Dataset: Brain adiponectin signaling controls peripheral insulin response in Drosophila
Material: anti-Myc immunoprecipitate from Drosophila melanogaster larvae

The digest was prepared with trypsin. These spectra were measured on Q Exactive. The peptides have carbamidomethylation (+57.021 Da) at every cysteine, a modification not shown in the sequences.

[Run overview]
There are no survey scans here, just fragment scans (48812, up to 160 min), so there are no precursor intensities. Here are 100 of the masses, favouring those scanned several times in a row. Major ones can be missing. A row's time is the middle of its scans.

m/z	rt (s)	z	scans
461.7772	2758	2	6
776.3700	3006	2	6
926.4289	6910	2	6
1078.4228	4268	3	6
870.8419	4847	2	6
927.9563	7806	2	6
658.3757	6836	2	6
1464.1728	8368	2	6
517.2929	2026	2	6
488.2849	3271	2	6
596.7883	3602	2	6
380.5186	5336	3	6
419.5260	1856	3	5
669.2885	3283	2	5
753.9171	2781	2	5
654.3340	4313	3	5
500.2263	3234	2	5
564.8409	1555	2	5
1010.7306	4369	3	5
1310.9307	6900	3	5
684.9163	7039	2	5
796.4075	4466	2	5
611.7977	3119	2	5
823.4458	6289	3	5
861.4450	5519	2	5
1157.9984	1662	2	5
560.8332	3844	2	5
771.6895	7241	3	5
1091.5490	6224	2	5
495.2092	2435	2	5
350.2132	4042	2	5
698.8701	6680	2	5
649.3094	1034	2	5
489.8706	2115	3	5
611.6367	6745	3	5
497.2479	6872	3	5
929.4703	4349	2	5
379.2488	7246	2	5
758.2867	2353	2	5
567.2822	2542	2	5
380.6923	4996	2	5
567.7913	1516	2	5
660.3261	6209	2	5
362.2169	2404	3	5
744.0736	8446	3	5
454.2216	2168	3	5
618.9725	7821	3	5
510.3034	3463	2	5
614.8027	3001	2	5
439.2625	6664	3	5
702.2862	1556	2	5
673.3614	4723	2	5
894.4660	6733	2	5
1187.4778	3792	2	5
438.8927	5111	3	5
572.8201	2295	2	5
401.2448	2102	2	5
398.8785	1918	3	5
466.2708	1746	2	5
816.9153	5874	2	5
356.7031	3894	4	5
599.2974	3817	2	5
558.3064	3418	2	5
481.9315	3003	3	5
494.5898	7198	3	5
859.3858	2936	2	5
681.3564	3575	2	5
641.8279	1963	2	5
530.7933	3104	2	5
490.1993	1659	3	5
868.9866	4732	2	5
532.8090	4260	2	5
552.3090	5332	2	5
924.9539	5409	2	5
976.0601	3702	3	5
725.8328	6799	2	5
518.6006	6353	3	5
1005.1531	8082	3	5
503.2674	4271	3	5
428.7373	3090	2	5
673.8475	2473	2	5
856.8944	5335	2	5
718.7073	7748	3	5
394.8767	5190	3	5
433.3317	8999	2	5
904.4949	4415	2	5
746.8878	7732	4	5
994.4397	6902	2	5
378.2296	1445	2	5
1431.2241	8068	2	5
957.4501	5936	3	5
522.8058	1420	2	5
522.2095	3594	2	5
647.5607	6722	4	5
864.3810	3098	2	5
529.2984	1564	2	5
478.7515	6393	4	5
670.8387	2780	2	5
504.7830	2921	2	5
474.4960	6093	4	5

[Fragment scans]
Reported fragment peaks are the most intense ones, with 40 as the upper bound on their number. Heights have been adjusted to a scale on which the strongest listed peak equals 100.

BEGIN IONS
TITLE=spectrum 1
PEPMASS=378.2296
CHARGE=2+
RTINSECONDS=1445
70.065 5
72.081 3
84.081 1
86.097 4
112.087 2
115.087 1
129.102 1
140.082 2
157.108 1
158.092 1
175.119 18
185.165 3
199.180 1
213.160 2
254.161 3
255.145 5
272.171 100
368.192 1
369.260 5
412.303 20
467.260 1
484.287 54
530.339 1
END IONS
Matches:
1) GINKAPR, 60%
2) none of these, 40%
Source protein: Probable arginine--tRNA ligase, cytoplasmic (ArgRS, Q9VXN4), if the peptide is right
Peak assignments: 70.065 is imm P, 84.081 is imm K-NH3, 86.097 is imm L/I, 112.087 is imm R-NH3, 157.108 is y(1)-H2O, 158.092 is y(1)-NH3, 175.119 is y(1), 254.161 is y(2)-H2O, 255.145 is y(2)-NH3, 272.171 is y(2), 467.260 is b(5)-NH3, 484.287 is b(5)

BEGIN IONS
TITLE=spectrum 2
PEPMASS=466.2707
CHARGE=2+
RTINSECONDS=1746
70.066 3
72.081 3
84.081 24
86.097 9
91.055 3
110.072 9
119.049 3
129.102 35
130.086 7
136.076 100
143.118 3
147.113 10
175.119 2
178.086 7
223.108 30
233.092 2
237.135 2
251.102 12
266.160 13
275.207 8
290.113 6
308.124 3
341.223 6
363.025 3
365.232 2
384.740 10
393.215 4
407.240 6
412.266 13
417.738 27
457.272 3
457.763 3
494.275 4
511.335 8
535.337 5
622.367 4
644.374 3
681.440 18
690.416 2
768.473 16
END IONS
Matches:
1) YSGIVHKK, 99%
Source protein: Large ribosomal subunit protein eL28 (RpL28, Q9VZS5)
Peak assignments: 72.081 is imm V, 84.081 is imm K-NH3, 86.097 is imm L/I, 110.072 is imm H, 129.102 is y(1)-H2O, 130.086 is y(1)-NH3, 136.076 is imm Y, 147.113 is y(1), 223.108 is a(2), 233.092 is b(2)-H2O, 237.135 is int(VH), 251.102 is b(2), 266.160 is int(HK), 275.207 is y(2), 290.113 is b(3)-H2O, 308.124 is b(3), 341.223 is y(6)++, 365.232 is int(VHK), 384.740 is y(7)++, 393.215 is b(7)++, 407.240 is int(GIVH), 412.266 is y(3), 457.763 is prec-NH3++, 511.335 is y(4), 681.440 is y(6), 768.473 is y(7)

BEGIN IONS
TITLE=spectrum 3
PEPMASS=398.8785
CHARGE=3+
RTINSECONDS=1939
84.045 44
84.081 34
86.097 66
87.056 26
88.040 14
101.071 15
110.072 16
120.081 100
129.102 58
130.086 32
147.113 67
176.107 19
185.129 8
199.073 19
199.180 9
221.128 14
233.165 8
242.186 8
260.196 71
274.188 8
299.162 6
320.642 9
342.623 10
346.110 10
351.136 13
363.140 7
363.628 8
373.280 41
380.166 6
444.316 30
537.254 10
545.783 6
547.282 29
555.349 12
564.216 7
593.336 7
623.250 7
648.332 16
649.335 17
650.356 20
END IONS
Matches:
1) NQHENQAILK, 99%
Source protein: Large ribosomal subunit protein eL33 (RpL35A, Q9VNB9)
Peak assignments: 84.045 is imm E-H2O, 84.081 is imm K-NH3, 86.097 is imm L/I, 87.056 is a(1), 101.071 is imm Q, 110.072 is imm H, 129.102 is y(1)-H2O, 130.086 is y(1)-NH3, 147.113 is y(1), 185.129 is int(AI), 242.186 is y(2)-H2O, 260.196 is y(2), 363.140 is b(3)-NH3, 373.280 is y(3), 380.166 is b(3), 444.316 is y(4), 555.349 is y(5)-NH3, 623.250 is b(5)

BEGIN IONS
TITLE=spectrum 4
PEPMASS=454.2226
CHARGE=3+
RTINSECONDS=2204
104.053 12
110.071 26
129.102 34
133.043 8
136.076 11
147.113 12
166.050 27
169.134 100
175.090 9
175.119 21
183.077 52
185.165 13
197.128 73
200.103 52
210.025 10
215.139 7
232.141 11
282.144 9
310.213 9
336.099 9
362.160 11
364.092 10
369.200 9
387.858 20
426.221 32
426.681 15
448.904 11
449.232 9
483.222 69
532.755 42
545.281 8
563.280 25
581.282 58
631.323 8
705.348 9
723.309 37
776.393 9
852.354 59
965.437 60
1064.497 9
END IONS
Matches:
1) AQPVIECHGHGR, 99%
Source protein: Viking, isoform A (vkg, Q9VMV5)
Peak assignments: 110.071 is imm H, 133.043 is imm C(cam), 169.134 is int(PV-CO), 175.119 is y(1), 183.077 is b(2)-NH3, 197.128 is int(PV), 200.103 is b(2), 232.141 is y(2), 282.144 is y(5)++, 310.213 is int(PVI), 362.160 is y(6)++, 369.200 is y(3), 387.858 is y(10)+++, 426.221 is y(4), 426.681 is y(7)++, 483.222 is y(8)++, 532.755 is y(9)++, 563.280 is y(5), 581.282 is y(10)++, 723.309 is y(6), 852.354 is y(7), 965.437 is y(8), 1064.497 is y(9)

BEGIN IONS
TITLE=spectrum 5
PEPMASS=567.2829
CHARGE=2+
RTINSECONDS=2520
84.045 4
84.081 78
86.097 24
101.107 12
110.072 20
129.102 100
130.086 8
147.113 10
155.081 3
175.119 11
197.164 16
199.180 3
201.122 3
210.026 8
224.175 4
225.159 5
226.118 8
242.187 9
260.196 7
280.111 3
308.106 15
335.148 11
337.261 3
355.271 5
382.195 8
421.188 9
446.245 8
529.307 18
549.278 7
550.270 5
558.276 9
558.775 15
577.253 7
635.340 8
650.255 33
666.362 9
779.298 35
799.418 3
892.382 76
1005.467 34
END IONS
Matches:
1) KLLEGEECR, 99%
Source protein: Keratin, type II cytoskeletal 2 epidermal (KRT2, P35908, Homo sapiens) (or a close relative), a common contaminant
Peak assignments: 84.045 is imm E-H2O, 84.081 is imm K-NH3, 86.097 is imm L/I, 101.107 is a(1), 175.119 is y(1), 224.175 is b(2)-H2O, 225.159 is b(2)-NH3, 242.187 is b(2), 335.148 is y(2), 337.261 is b(3)-H2O, 355.271 is b(3), 558.276 is prec-H2O++, 558.775 is prec-NH3++, 650.255 is y(5), 779.298 is y(6), 799.418 is b(7), 892.382 is y(7), 1005.467 is y(8)

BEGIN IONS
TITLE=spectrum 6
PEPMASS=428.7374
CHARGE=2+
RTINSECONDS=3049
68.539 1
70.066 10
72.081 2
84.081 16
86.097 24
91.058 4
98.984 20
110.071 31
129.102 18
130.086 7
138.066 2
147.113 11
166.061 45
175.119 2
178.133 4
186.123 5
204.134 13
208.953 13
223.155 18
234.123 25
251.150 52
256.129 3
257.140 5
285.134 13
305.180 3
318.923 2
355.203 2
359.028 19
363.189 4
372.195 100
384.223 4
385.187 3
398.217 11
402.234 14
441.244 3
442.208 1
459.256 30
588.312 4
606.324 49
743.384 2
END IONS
Matches:
1) IHFGPTGK, 99%
Source protein: Myosin heavy chain, muscle (Mhc, P05661)
Peak assignments: 70.066 is imm P, 84.081 is imm K-NH3, 86.097 is imm L/I, 110.071 is imm H, 129.102 is y(1)-H2O, 130.086 is y(1)-NH3, 147.113 is y(1), 186.123 is y(2)-H2O, 204.134 is y(2), 223.155 is a(2), 251.150 is b(2), 256.129 is int(GPT), 257.140 is int(HF-CO), 285.134 is int(HF), 305.180 is y(3), 363.189 is y(7)-H2O++, 372.195 is y(7)++, 384.223 is y(4)-H2O, 398.217 is b(3), 402.234 is y(4), 441.244 is y(5)-H2O, 459.256 is y(5), 588.312 is y(6)-H2O, 606.324 is y(6), 743.384 is y(7)

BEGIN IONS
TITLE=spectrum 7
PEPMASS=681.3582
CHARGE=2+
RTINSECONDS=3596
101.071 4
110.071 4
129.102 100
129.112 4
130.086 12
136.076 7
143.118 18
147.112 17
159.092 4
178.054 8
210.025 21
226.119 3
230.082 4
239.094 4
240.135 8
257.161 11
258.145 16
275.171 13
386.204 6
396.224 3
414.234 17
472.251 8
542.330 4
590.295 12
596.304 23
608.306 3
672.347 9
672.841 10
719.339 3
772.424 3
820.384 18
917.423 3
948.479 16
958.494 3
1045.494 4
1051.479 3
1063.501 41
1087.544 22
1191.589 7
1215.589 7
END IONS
Matches:
1) GLKDKTEWEQK, 99%
Source protein: High mobility group protein Z (HmgZ, Q06943)
Peak assignments: 101.071 is imm Q, 129.102 is y(1)-H2O, 130.086 is y(1)-NH3, 143.118 is a(2), 147.112 is y(1), 159.092 is imm W, 257.161 is y(2)-H2O, 258.145 is y(2)-NH3, 275.171 is y(2), 386.204 is y(3)-H2O, 396.224 is b(4)-H2O, 414.234 is b(4), 542.330 is b(5), 590.295 is y(4), 596.304 is y(9)++, 608.306 is b(10)++, 672.347 is prec-H2O++, 672.841 is prec-NH3++, 719.339 is y(5), 772.424 is b(7), 820.384 is y(6), 948.479 is y(7), 958.494 is b(8), 1045.494 is y(8)-H2O, 1063.501 is y(8), 1087.544 is b(9), 1191.589 is y(9), 1215.589 is b(10)

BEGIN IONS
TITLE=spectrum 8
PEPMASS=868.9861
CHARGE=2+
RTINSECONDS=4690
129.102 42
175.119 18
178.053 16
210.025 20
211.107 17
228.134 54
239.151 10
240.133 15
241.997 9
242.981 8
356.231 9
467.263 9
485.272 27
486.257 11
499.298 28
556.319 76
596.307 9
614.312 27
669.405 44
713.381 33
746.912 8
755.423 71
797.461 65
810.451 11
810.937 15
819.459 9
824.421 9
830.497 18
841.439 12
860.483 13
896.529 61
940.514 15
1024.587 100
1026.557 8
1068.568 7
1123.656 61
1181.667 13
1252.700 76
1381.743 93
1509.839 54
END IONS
Matches:
1) VQKEEVQVQLGPQVR, 99%
Source protein: Small ribosomal subunit protein uS11A (RpS14a, C0HKA0)
Peak assignments: 175.119 is y(1), 211.107 is b(2)-NH3, 228.134 is b(2), 356.231 is b(3), 467.263 is b(4)-H2O, 485.272 is b(4), 486.257 is int(KEEV), 499.298 is y(4), 556.319 is y(5), 596.307 is b(5)-H2O, 614.312 is b(5), 669.405 is y(6), 713.381 is b(6), 746.912 is y(13)-NH3++, 755.423 is y(13)++, 797.461 is y(7), 810.451 is y(14)-H2O++, 810.937 is y(14)-NH3++, 819.459 is y(14)++, 824.421 is b(7)-NH3, 841.439 is b(7), 896.529 is y(8), 940.514 is b(8), 1024.587 is y(9), 1068.568 is b(9), 1123.656 is y(10), 1252.700 is y(11), 1381.743 is y(12), 1509.839 is y(13)

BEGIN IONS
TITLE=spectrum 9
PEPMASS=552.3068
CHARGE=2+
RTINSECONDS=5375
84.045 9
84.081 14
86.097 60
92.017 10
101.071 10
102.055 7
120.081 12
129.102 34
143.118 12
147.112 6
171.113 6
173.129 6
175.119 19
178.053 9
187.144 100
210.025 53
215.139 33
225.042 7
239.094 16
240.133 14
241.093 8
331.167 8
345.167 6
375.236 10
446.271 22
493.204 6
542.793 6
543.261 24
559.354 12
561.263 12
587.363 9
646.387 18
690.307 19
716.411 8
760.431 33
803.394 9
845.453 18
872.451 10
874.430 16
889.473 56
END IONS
Matches:
1) TLENSIASIR, 99%
Source protein: Fatty acid synthase (FASN1, B7Z001)
Peak assignments: 84.045 is imm E-H2O, 86.097 is imm L/I, 102.055 is imm E, 175.119 is y(1), 187.144 is a(2), 215.139 is b(2), 375.236 is y(3), 446.271 is y(4), 559.354 is y(5), 646.387 is y(6), 760.431 is y(7), 872.451 is y(8)-NH3, 889.473 is y(8)

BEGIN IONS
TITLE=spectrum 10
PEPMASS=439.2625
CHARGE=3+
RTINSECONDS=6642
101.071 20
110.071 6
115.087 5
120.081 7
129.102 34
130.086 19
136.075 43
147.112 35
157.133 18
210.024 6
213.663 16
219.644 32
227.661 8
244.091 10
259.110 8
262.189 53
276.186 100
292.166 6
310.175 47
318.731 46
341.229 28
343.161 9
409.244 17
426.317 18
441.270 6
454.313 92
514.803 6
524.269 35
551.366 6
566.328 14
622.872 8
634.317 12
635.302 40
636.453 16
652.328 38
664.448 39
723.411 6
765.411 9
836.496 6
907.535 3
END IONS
Matches:
1) ALRLPLQDVYK, 99%
Source protein: Elongation factor 1-alpha 1 (eEF1alpha1, P08736)
Peak assignments: 101.071 is imm Q, 129.102 is y(1)-H2O, 130.086 is y(1)-NH3, 136.075 is imm Y, 147.112 is y(1), 157.133 is a(2), 227.661 is b(4)++, 244.091 is int(QD), 276.186 is b(5)++, 292.166 is y(2)-H2O, 310.175 is y(2), 341.229 is b(3), 343.161 is int(QDV), 409.244 is y(3), 426.317 is a(4), 454.313 is b(4), 524.269 is y(4), 551.366 is b(5), 566.328 is y(9)++, 622.872 is y(10)++, 634.317 is y(5)-H2O, 635.302 is y(5)-NH3, 636.453 is a(6), 652.328 is y(5), 664.448 is b(6), 765.411 is y(6), 907.535 is b(8)

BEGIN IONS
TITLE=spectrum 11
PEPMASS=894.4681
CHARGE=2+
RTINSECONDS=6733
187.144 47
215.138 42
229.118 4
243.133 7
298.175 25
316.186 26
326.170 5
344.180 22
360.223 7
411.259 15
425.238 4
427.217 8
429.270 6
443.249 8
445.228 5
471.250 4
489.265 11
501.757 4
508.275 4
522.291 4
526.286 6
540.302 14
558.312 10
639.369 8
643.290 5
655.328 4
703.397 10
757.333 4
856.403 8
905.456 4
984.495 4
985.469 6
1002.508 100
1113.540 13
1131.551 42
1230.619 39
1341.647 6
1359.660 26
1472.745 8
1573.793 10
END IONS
Matches:
1) TITLEVEPSDTIENVK, 99%
Source protein: Ubiquitin-ribosomal protein eL40 fusion protein (RpL40, P18101) (or a close relative)
Peak assignments: 187.144 is a(2), 215.138 is b(2), 229.118 is int(EV), 243.133 is int(LE), 298.175 is b(3)-H2O, 316.186 is b(3), 326.170 is int(VEP), 344.180 is int(TLE), 360.223 is y(3), 411.259 is b(4)-H2O, 429.270 is b(4), 443.249 is int(TLEV), 489.265 is y(4), 501.757 is y(9)++, 540.302 is b(5)-H2O, 558.312 is b(5), 639.369 is b(6)-H2O, 643.290 is int(PSDTIE), 703.397 is y(6), 905.456 is y(8), 984.495 is y(9)-H2O, 1002.508 is y(9), 1113.540 is y(10)-H2O, 1131.551 is y(10), 1230.619 is y(11), 1341.647 is y(12)-H2O, 1359.660 is y(12), 1472.745 is y(13), 1573.793 is y(14)

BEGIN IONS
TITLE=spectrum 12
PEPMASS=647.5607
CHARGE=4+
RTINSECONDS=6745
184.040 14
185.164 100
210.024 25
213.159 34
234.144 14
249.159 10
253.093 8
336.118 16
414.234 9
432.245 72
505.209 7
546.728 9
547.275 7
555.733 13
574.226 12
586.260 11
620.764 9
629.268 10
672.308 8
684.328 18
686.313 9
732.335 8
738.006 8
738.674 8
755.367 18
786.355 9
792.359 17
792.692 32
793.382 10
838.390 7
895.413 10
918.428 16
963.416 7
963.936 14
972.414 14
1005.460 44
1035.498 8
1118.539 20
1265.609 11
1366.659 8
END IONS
Matches:
1) VLYGDLHNN(deam)GHTFISYAHDPTSK, 90%
Source protein: Phenoloxidase 2 (PPO2, Q9V521)
Peak assignments: 185.164 is a(2), 213.159 is b(2), 234.144 is y(2), 253.093 is int(HD), 336.118 is int(YGD), 414.234 is y(4)-H2O, 432.245 is y(4), 547.275 is y(5), 684.328 is y(6), 738.006 is y(20)+++, 755.367 is y(7), 792.359 is y(21)+++, 792.692 is y(21)+++ isotope, 838.390 is y(15)++, 895.413 is y(16)++, 918.428 is y(8), 963.936 is y(17)++, 1005.460 is y(9), 1118.539 is y(10), 1265.609 is y(11), 1366.659 is y(12)

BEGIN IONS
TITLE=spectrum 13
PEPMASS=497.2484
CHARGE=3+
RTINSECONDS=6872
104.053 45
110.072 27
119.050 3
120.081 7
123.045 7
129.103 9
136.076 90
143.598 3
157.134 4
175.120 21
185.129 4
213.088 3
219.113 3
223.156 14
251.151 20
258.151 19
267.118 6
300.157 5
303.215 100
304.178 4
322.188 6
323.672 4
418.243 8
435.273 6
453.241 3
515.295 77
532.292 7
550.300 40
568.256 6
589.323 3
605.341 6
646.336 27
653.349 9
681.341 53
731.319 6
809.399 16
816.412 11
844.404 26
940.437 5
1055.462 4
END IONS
Matches:
1) HLALDMYMPDKR, 99%
Source protein: Large ribosomal subunit protein uL6 (RpL9, P50882)
Peak assignments: 104.053 is imm M, 110.072 is imm H, 136.076 is imm Y, 143.598 is y(2)-NH3++, 157.134 is int(LA-CO), 175.120 is y(1), 185.129 is int(LA), 213.088 is int(PD), 223.156 is a(2), 251.151 is b(2), 258.151 is y(4)++, 300.157 is int(ALD), 303.215 is y(2), 304.178 is b(3)-H2O, 322.188 is b(3), 323.672 is y(5)++, 418.243 is y(3), 435.273 is b(4), 515.295 is y(4), 532.292 is b(5)-H2O, 550.300 is b(5), 646.336 is y(5), 653.349 is a(6), 681.341 is b(6), 809.399 is y(6), 816.412 is a(7), 844.404 is b(7), 940.437 is y(7), 1055.462 is y(8)

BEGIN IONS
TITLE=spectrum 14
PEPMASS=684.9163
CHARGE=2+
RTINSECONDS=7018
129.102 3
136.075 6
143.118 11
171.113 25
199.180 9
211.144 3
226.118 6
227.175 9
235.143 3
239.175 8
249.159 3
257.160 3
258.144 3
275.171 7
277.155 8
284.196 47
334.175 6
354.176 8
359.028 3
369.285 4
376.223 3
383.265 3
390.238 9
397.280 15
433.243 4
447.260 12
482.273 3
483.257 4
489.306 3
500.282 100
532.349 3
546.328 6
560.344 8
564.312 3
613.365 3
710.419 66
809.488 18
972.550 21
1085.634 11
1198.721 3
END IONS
Matches:
1) AVIIYVPIPQQK, 99%
Source protein: Small ribosomal subunit protein eS7 (RpS7, Q9VA91)
Peak assignments: 129.102 is y(1)-H2O, 136.075 is imm Y, 143.118 is a(2), 171.113 is b(2), 199.180 is int(II-CO), 211.144 is int(PI), 226.118 is int(PQ), 227.175 is int(II), 249.159 is int(IY-CO), 257.160 is y(2)-H2O, 258.144 is y(2)-NH3, 275.171 is y(2), 277.155 is int(IY), 284.196 is b(3), 354.176 is int(PQQ), 369.285 is a(4), 376.223 is int(IYV), 390.238 is int(IIY), 397.280 is b(4), 482.273 is y(4)-H2O, 483.257 is y(4)-NH3, 489.306 is int(VIIY), 500.282 is y(4), 532.349 is a(5), 560.344 is b(5), 564.312 is int(PIPQQ), 613.365 is y(5), 710.419 is y(6), 809.488 is y(7), 972.550 is y(8), 1085.634 is y(9), 1198.721 is y(10)

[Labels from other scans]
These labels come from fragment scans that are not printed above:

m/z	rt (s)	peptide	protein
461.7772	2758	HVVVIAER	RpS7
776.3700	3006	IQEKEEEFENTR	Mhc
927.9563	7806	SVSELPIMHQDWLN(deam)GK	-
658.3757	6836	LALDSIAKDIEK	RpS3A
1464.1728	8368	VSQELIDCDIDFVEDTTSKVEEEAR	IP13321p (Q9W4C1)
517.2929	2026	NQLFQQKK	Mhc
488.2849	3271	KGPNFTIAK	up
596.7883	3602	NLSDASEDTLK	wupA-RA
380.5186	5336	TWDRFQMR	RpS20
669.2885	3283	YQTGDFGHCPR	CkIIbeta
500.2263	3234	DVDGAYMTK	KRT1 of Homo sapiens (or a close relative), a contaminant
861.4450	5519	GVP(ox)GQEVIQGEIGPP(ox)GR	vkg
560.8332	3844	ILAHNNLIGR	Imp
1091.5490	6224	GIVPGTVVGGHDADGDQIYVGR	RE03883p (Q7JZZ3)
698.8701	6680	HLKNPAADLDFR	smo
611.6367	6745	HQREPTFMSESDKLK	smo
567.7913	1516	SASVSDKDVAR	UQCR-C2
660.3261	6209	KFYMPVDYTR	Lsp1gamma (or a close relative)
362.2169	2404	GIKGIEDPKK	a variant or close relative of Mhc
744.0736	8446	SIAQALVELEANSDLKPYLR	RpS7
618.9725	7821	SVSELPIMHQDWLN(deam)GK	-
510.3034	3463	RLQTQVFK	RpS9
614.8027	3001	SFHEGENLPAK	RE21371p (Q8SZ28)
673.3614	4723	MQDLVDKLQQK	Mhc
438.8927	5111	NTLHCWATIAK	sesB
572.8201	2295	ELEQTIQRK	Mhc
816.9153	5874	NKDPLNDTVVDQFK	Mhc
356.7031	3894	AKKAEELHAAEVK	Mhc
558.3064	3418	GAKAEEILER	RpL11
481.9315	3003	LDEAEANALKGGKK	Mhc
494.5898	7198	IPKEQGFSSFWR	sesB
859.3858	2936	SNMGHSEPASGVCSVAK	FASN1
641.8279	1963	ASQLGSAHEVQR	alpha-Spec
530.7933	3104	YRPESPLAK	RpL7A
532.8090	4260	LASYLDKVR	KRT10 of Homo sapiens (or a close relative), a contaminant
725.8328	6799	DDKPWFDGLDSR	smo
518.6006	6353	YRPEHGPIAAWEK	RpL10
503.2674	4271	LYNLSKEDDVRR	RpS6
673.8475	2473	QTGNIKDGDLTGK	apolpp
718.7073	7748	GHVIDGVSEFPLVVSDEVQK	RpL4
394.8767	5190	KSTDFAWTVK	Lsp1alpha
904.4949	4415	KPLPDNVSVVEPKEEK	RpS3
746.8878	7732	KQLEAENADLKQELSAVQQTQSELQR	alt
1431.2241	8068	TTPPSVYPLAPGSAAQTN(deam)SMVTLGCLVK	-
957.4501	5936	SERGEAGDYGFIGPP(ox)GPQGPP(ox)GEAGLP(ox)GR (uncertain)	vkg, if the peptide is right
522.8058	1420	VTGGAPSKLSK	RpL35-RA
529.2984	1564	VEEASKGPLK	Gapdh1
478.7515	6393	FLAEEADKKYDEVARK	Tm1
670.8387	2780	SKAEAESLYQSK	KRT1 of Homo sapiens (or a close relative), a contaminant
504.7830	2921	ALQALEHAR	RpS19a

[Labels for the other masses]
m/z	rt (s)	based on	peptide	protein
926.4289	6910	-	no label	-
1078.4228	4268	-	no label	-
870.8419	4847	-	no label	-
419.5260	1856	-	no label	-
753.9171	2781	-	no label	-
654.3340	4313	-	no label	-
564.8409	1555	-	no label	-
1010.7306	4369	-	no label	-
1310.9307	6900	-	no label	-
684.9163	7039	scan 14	AVIIYVPIPQQK	RpS7
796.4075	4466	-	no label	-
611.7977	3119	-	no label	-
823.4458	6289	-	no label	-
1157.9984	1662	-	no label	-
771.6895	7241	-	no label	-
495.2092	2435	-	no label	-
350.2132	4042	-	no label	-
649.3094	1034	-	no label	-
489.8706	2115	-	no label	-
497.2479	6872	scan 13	HLALDMYMPDKR	RpL9
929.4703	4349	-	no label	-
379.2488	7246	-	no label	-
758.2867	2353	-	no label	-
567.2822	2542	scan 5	KLLEGEECR	KRT2 of Homo sapiens (or a close relative), a contaminant
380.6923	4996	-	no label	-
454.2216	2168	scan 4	AQPVIECHGHGR	vkg
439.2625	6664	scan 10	ALRLPLQDVYK	eEF1alpha1
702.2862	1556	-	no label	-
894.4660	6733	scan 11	TITLEVEPSDTIENVK	RpL40 (or a close relative)
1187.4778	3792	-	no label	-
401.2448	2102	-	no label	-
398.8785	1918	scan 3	NQHENQAILK	RpL35A
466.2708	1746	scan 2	YSGIVHKK	RpL28
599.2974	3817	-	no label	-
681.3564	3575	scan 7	GLKDKTEWEQK	HmgZ
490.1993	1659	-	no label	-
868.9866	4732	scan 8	VQKEEVQVQLGPQVR	RpS14a
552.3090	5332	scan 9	TLENSIASIR	FASN1
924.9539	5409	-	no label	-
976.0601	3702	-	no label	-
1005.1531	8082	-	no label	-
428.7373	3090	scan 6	IHFGPTGK	Mhc
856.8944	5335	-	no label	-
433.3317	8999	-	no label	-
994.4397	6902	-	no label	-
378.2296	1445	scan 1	GINKAPR (uncertain)	ArgRS, if the peptide is right
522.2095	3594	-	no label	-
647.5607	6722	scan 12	VLYGDLHNN(deam)GHTFISYAHDPTSK	PPO2
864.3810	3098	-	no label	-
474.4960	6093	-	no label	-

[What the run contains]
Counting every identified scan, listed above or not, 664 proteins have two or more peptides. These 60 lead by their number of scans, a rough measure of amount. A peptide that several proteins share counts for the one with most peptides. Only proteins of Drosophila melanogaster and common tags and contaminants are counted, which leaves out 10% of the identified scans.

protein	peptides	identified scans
Myosin heavy chain, muscle (Mhc, P05661)	192	1143
Protein smoothened (smo, P91682)	83	782
Actin-57B (Act57B, P53501)	51	597
IP13321p (Dmel\CG15784, Q9W4C1)	37	399
Tropomyosin-1, isoforms 9A/A/B (Tm1, P06754)	41	370
Tropomyosin-2 (Tm2, P09491)	43	359
Myosin heavy chain, non-muscle (zip, Q99323)	84	244
Keratin, type II cytoskeletal 1 (KRT1, P04264, Homo sapiens), a common contaminant	45	188
Small ribosomal subunit protein eS7 (RpS7, Q9VA91)	23	188
Spectrin alpha chain (alpha-Spec, P13395)	87	187
Heat shock 70 kDa protein cognate 4 (Hsc70-4, P11147)	38	182
Small ribosomal subunit protein eS1 (RpS3A, P55830)	29	174
Large ribosomal subunit protein uL4 (RpL4, P09180)	32	159
Spectrin beta chain (beta-Spec, Q00963)	68	157
Small ribosomal subunit protein uS3 (RpS3, Q06559)	30	130
Troponin T, skeletal muscle (up, P19351)	26	129
Fatty acid synthase (FASN1, B7Z001)	64	128
Keratin, type I cytoskeletal 10 (KRT10, P13645, Homo sapiens), a common contaminant	31	124
Elongation factor 1-alpha 1 (eEF1alpha1, P08736)	28	122
Small ribosomal subunit protein eS19A (RpS19a, P39018)	18	119
Small ribosomal subunit protein eS25 (RpS25, P48588)	11	115
Ubiquitin-ribosomal protein eL40 fusion protein (RpL40, P18101)	9	109
Small ribosomal subunit protein eS6 (RpS6, P29327)	19	106
LP03183p (CG32633-RA, D9PTS0)	17	101
Larval serum protein 1 gamma chain (Lsp1gamma, P11997)	29	100
Trypsin (P00761, Sus scrofa), a common contaminant	7	98
Transcription factor BTF3 (bic, Q7KM15)	20	97
ADP,ATP carrier protein (sesB, Q26365)	24	95
Large ribosomal subunit protein eL38 (RpL38, Q9W5N2)	8	93
Apolipophorins (apolpp, Q9V496)	53	90
Protein 4.1 homolog (cora, Q9V8R9)	42	89
Small ribosomal subunit protein uS9 (RpS16, Q9W237)	18	88
Small ribosomal subunit protein uS11A (RpS14a, C0HKA0)	13	88
Tubulin beta-1 chain (betaTub56D, Q24560)	23	87
Small ribosomal subunit protein eS4 (RpS4, P41042)	17	83
Keratin, type II cytoskeletal 2 epidermal (KRT2, P35908, Homo sapiens), a common contaminant	29	79
Troponin I (wupA-RA, E4NKM1)	21	79
Uncharacterized protein, isoform T (CG3950, M9PDW8)	28	78
Titin (sls, Q9I7U4)	48	77
Small ribosomal subunit protein eS17 (RpS17, P17704)	10	77
IGF-II mRNA-binding protein, isoform L (Imp, M9NF14)	19	75
Small ribosomal subunit protein uS5 (RpS2, P31009)	13	74
RE21371p (CG3884, Q8SZ28)	17	73
Myosin regulatory light chain 2 (Mlc2, P18432)	13	71
H/ACA ribonucleoprotein complex subunit 4 (Nop60B, O44081)	20	69
Small ribosomal subunit protein uS10 (RpS20, P55828)	6	69
Aluminum tubes, isoform G (alt, Q960Y8)	27	67
Isoform BABDB of Myosin heavy chain, muscle (Mhc, P05661-3) (or a close relative)	14	67
Eukaryotic translation elongation factor 2 (eEF2, P13060)	23	65
Viking, isoform A (vkg, Q9VMV5)	28	63
Phenoloxidase 2 (PPO2, Q9V521)	20	63
Keratin, type I cytoskeletal 9 (KRT9, P35527, Homo sapiens), a common contaminant	20	63
Small ribosomal subunit protein uS4 (RpS9, P55935)	16	62
Large ribosomal subunit protein uL10 (RpLP0, P19889)	16	60
Large ribosomal subunit protein uL30 (RpL7, P32100)	17	59
Large ribosomal subunit protein uL2 (RpL8, Q9V3G1)	15	59
Actin-5C (Act5C, P10987)	12	58
Troponin C, isoform 2 (TpnC47D, P47948)	9	58
Large ribosomal subunit protein uL11 (RpL12, Q4V5X9)	8	57
Larval serum protein 1 beta chain (Lsp1beta, P11996)	20	56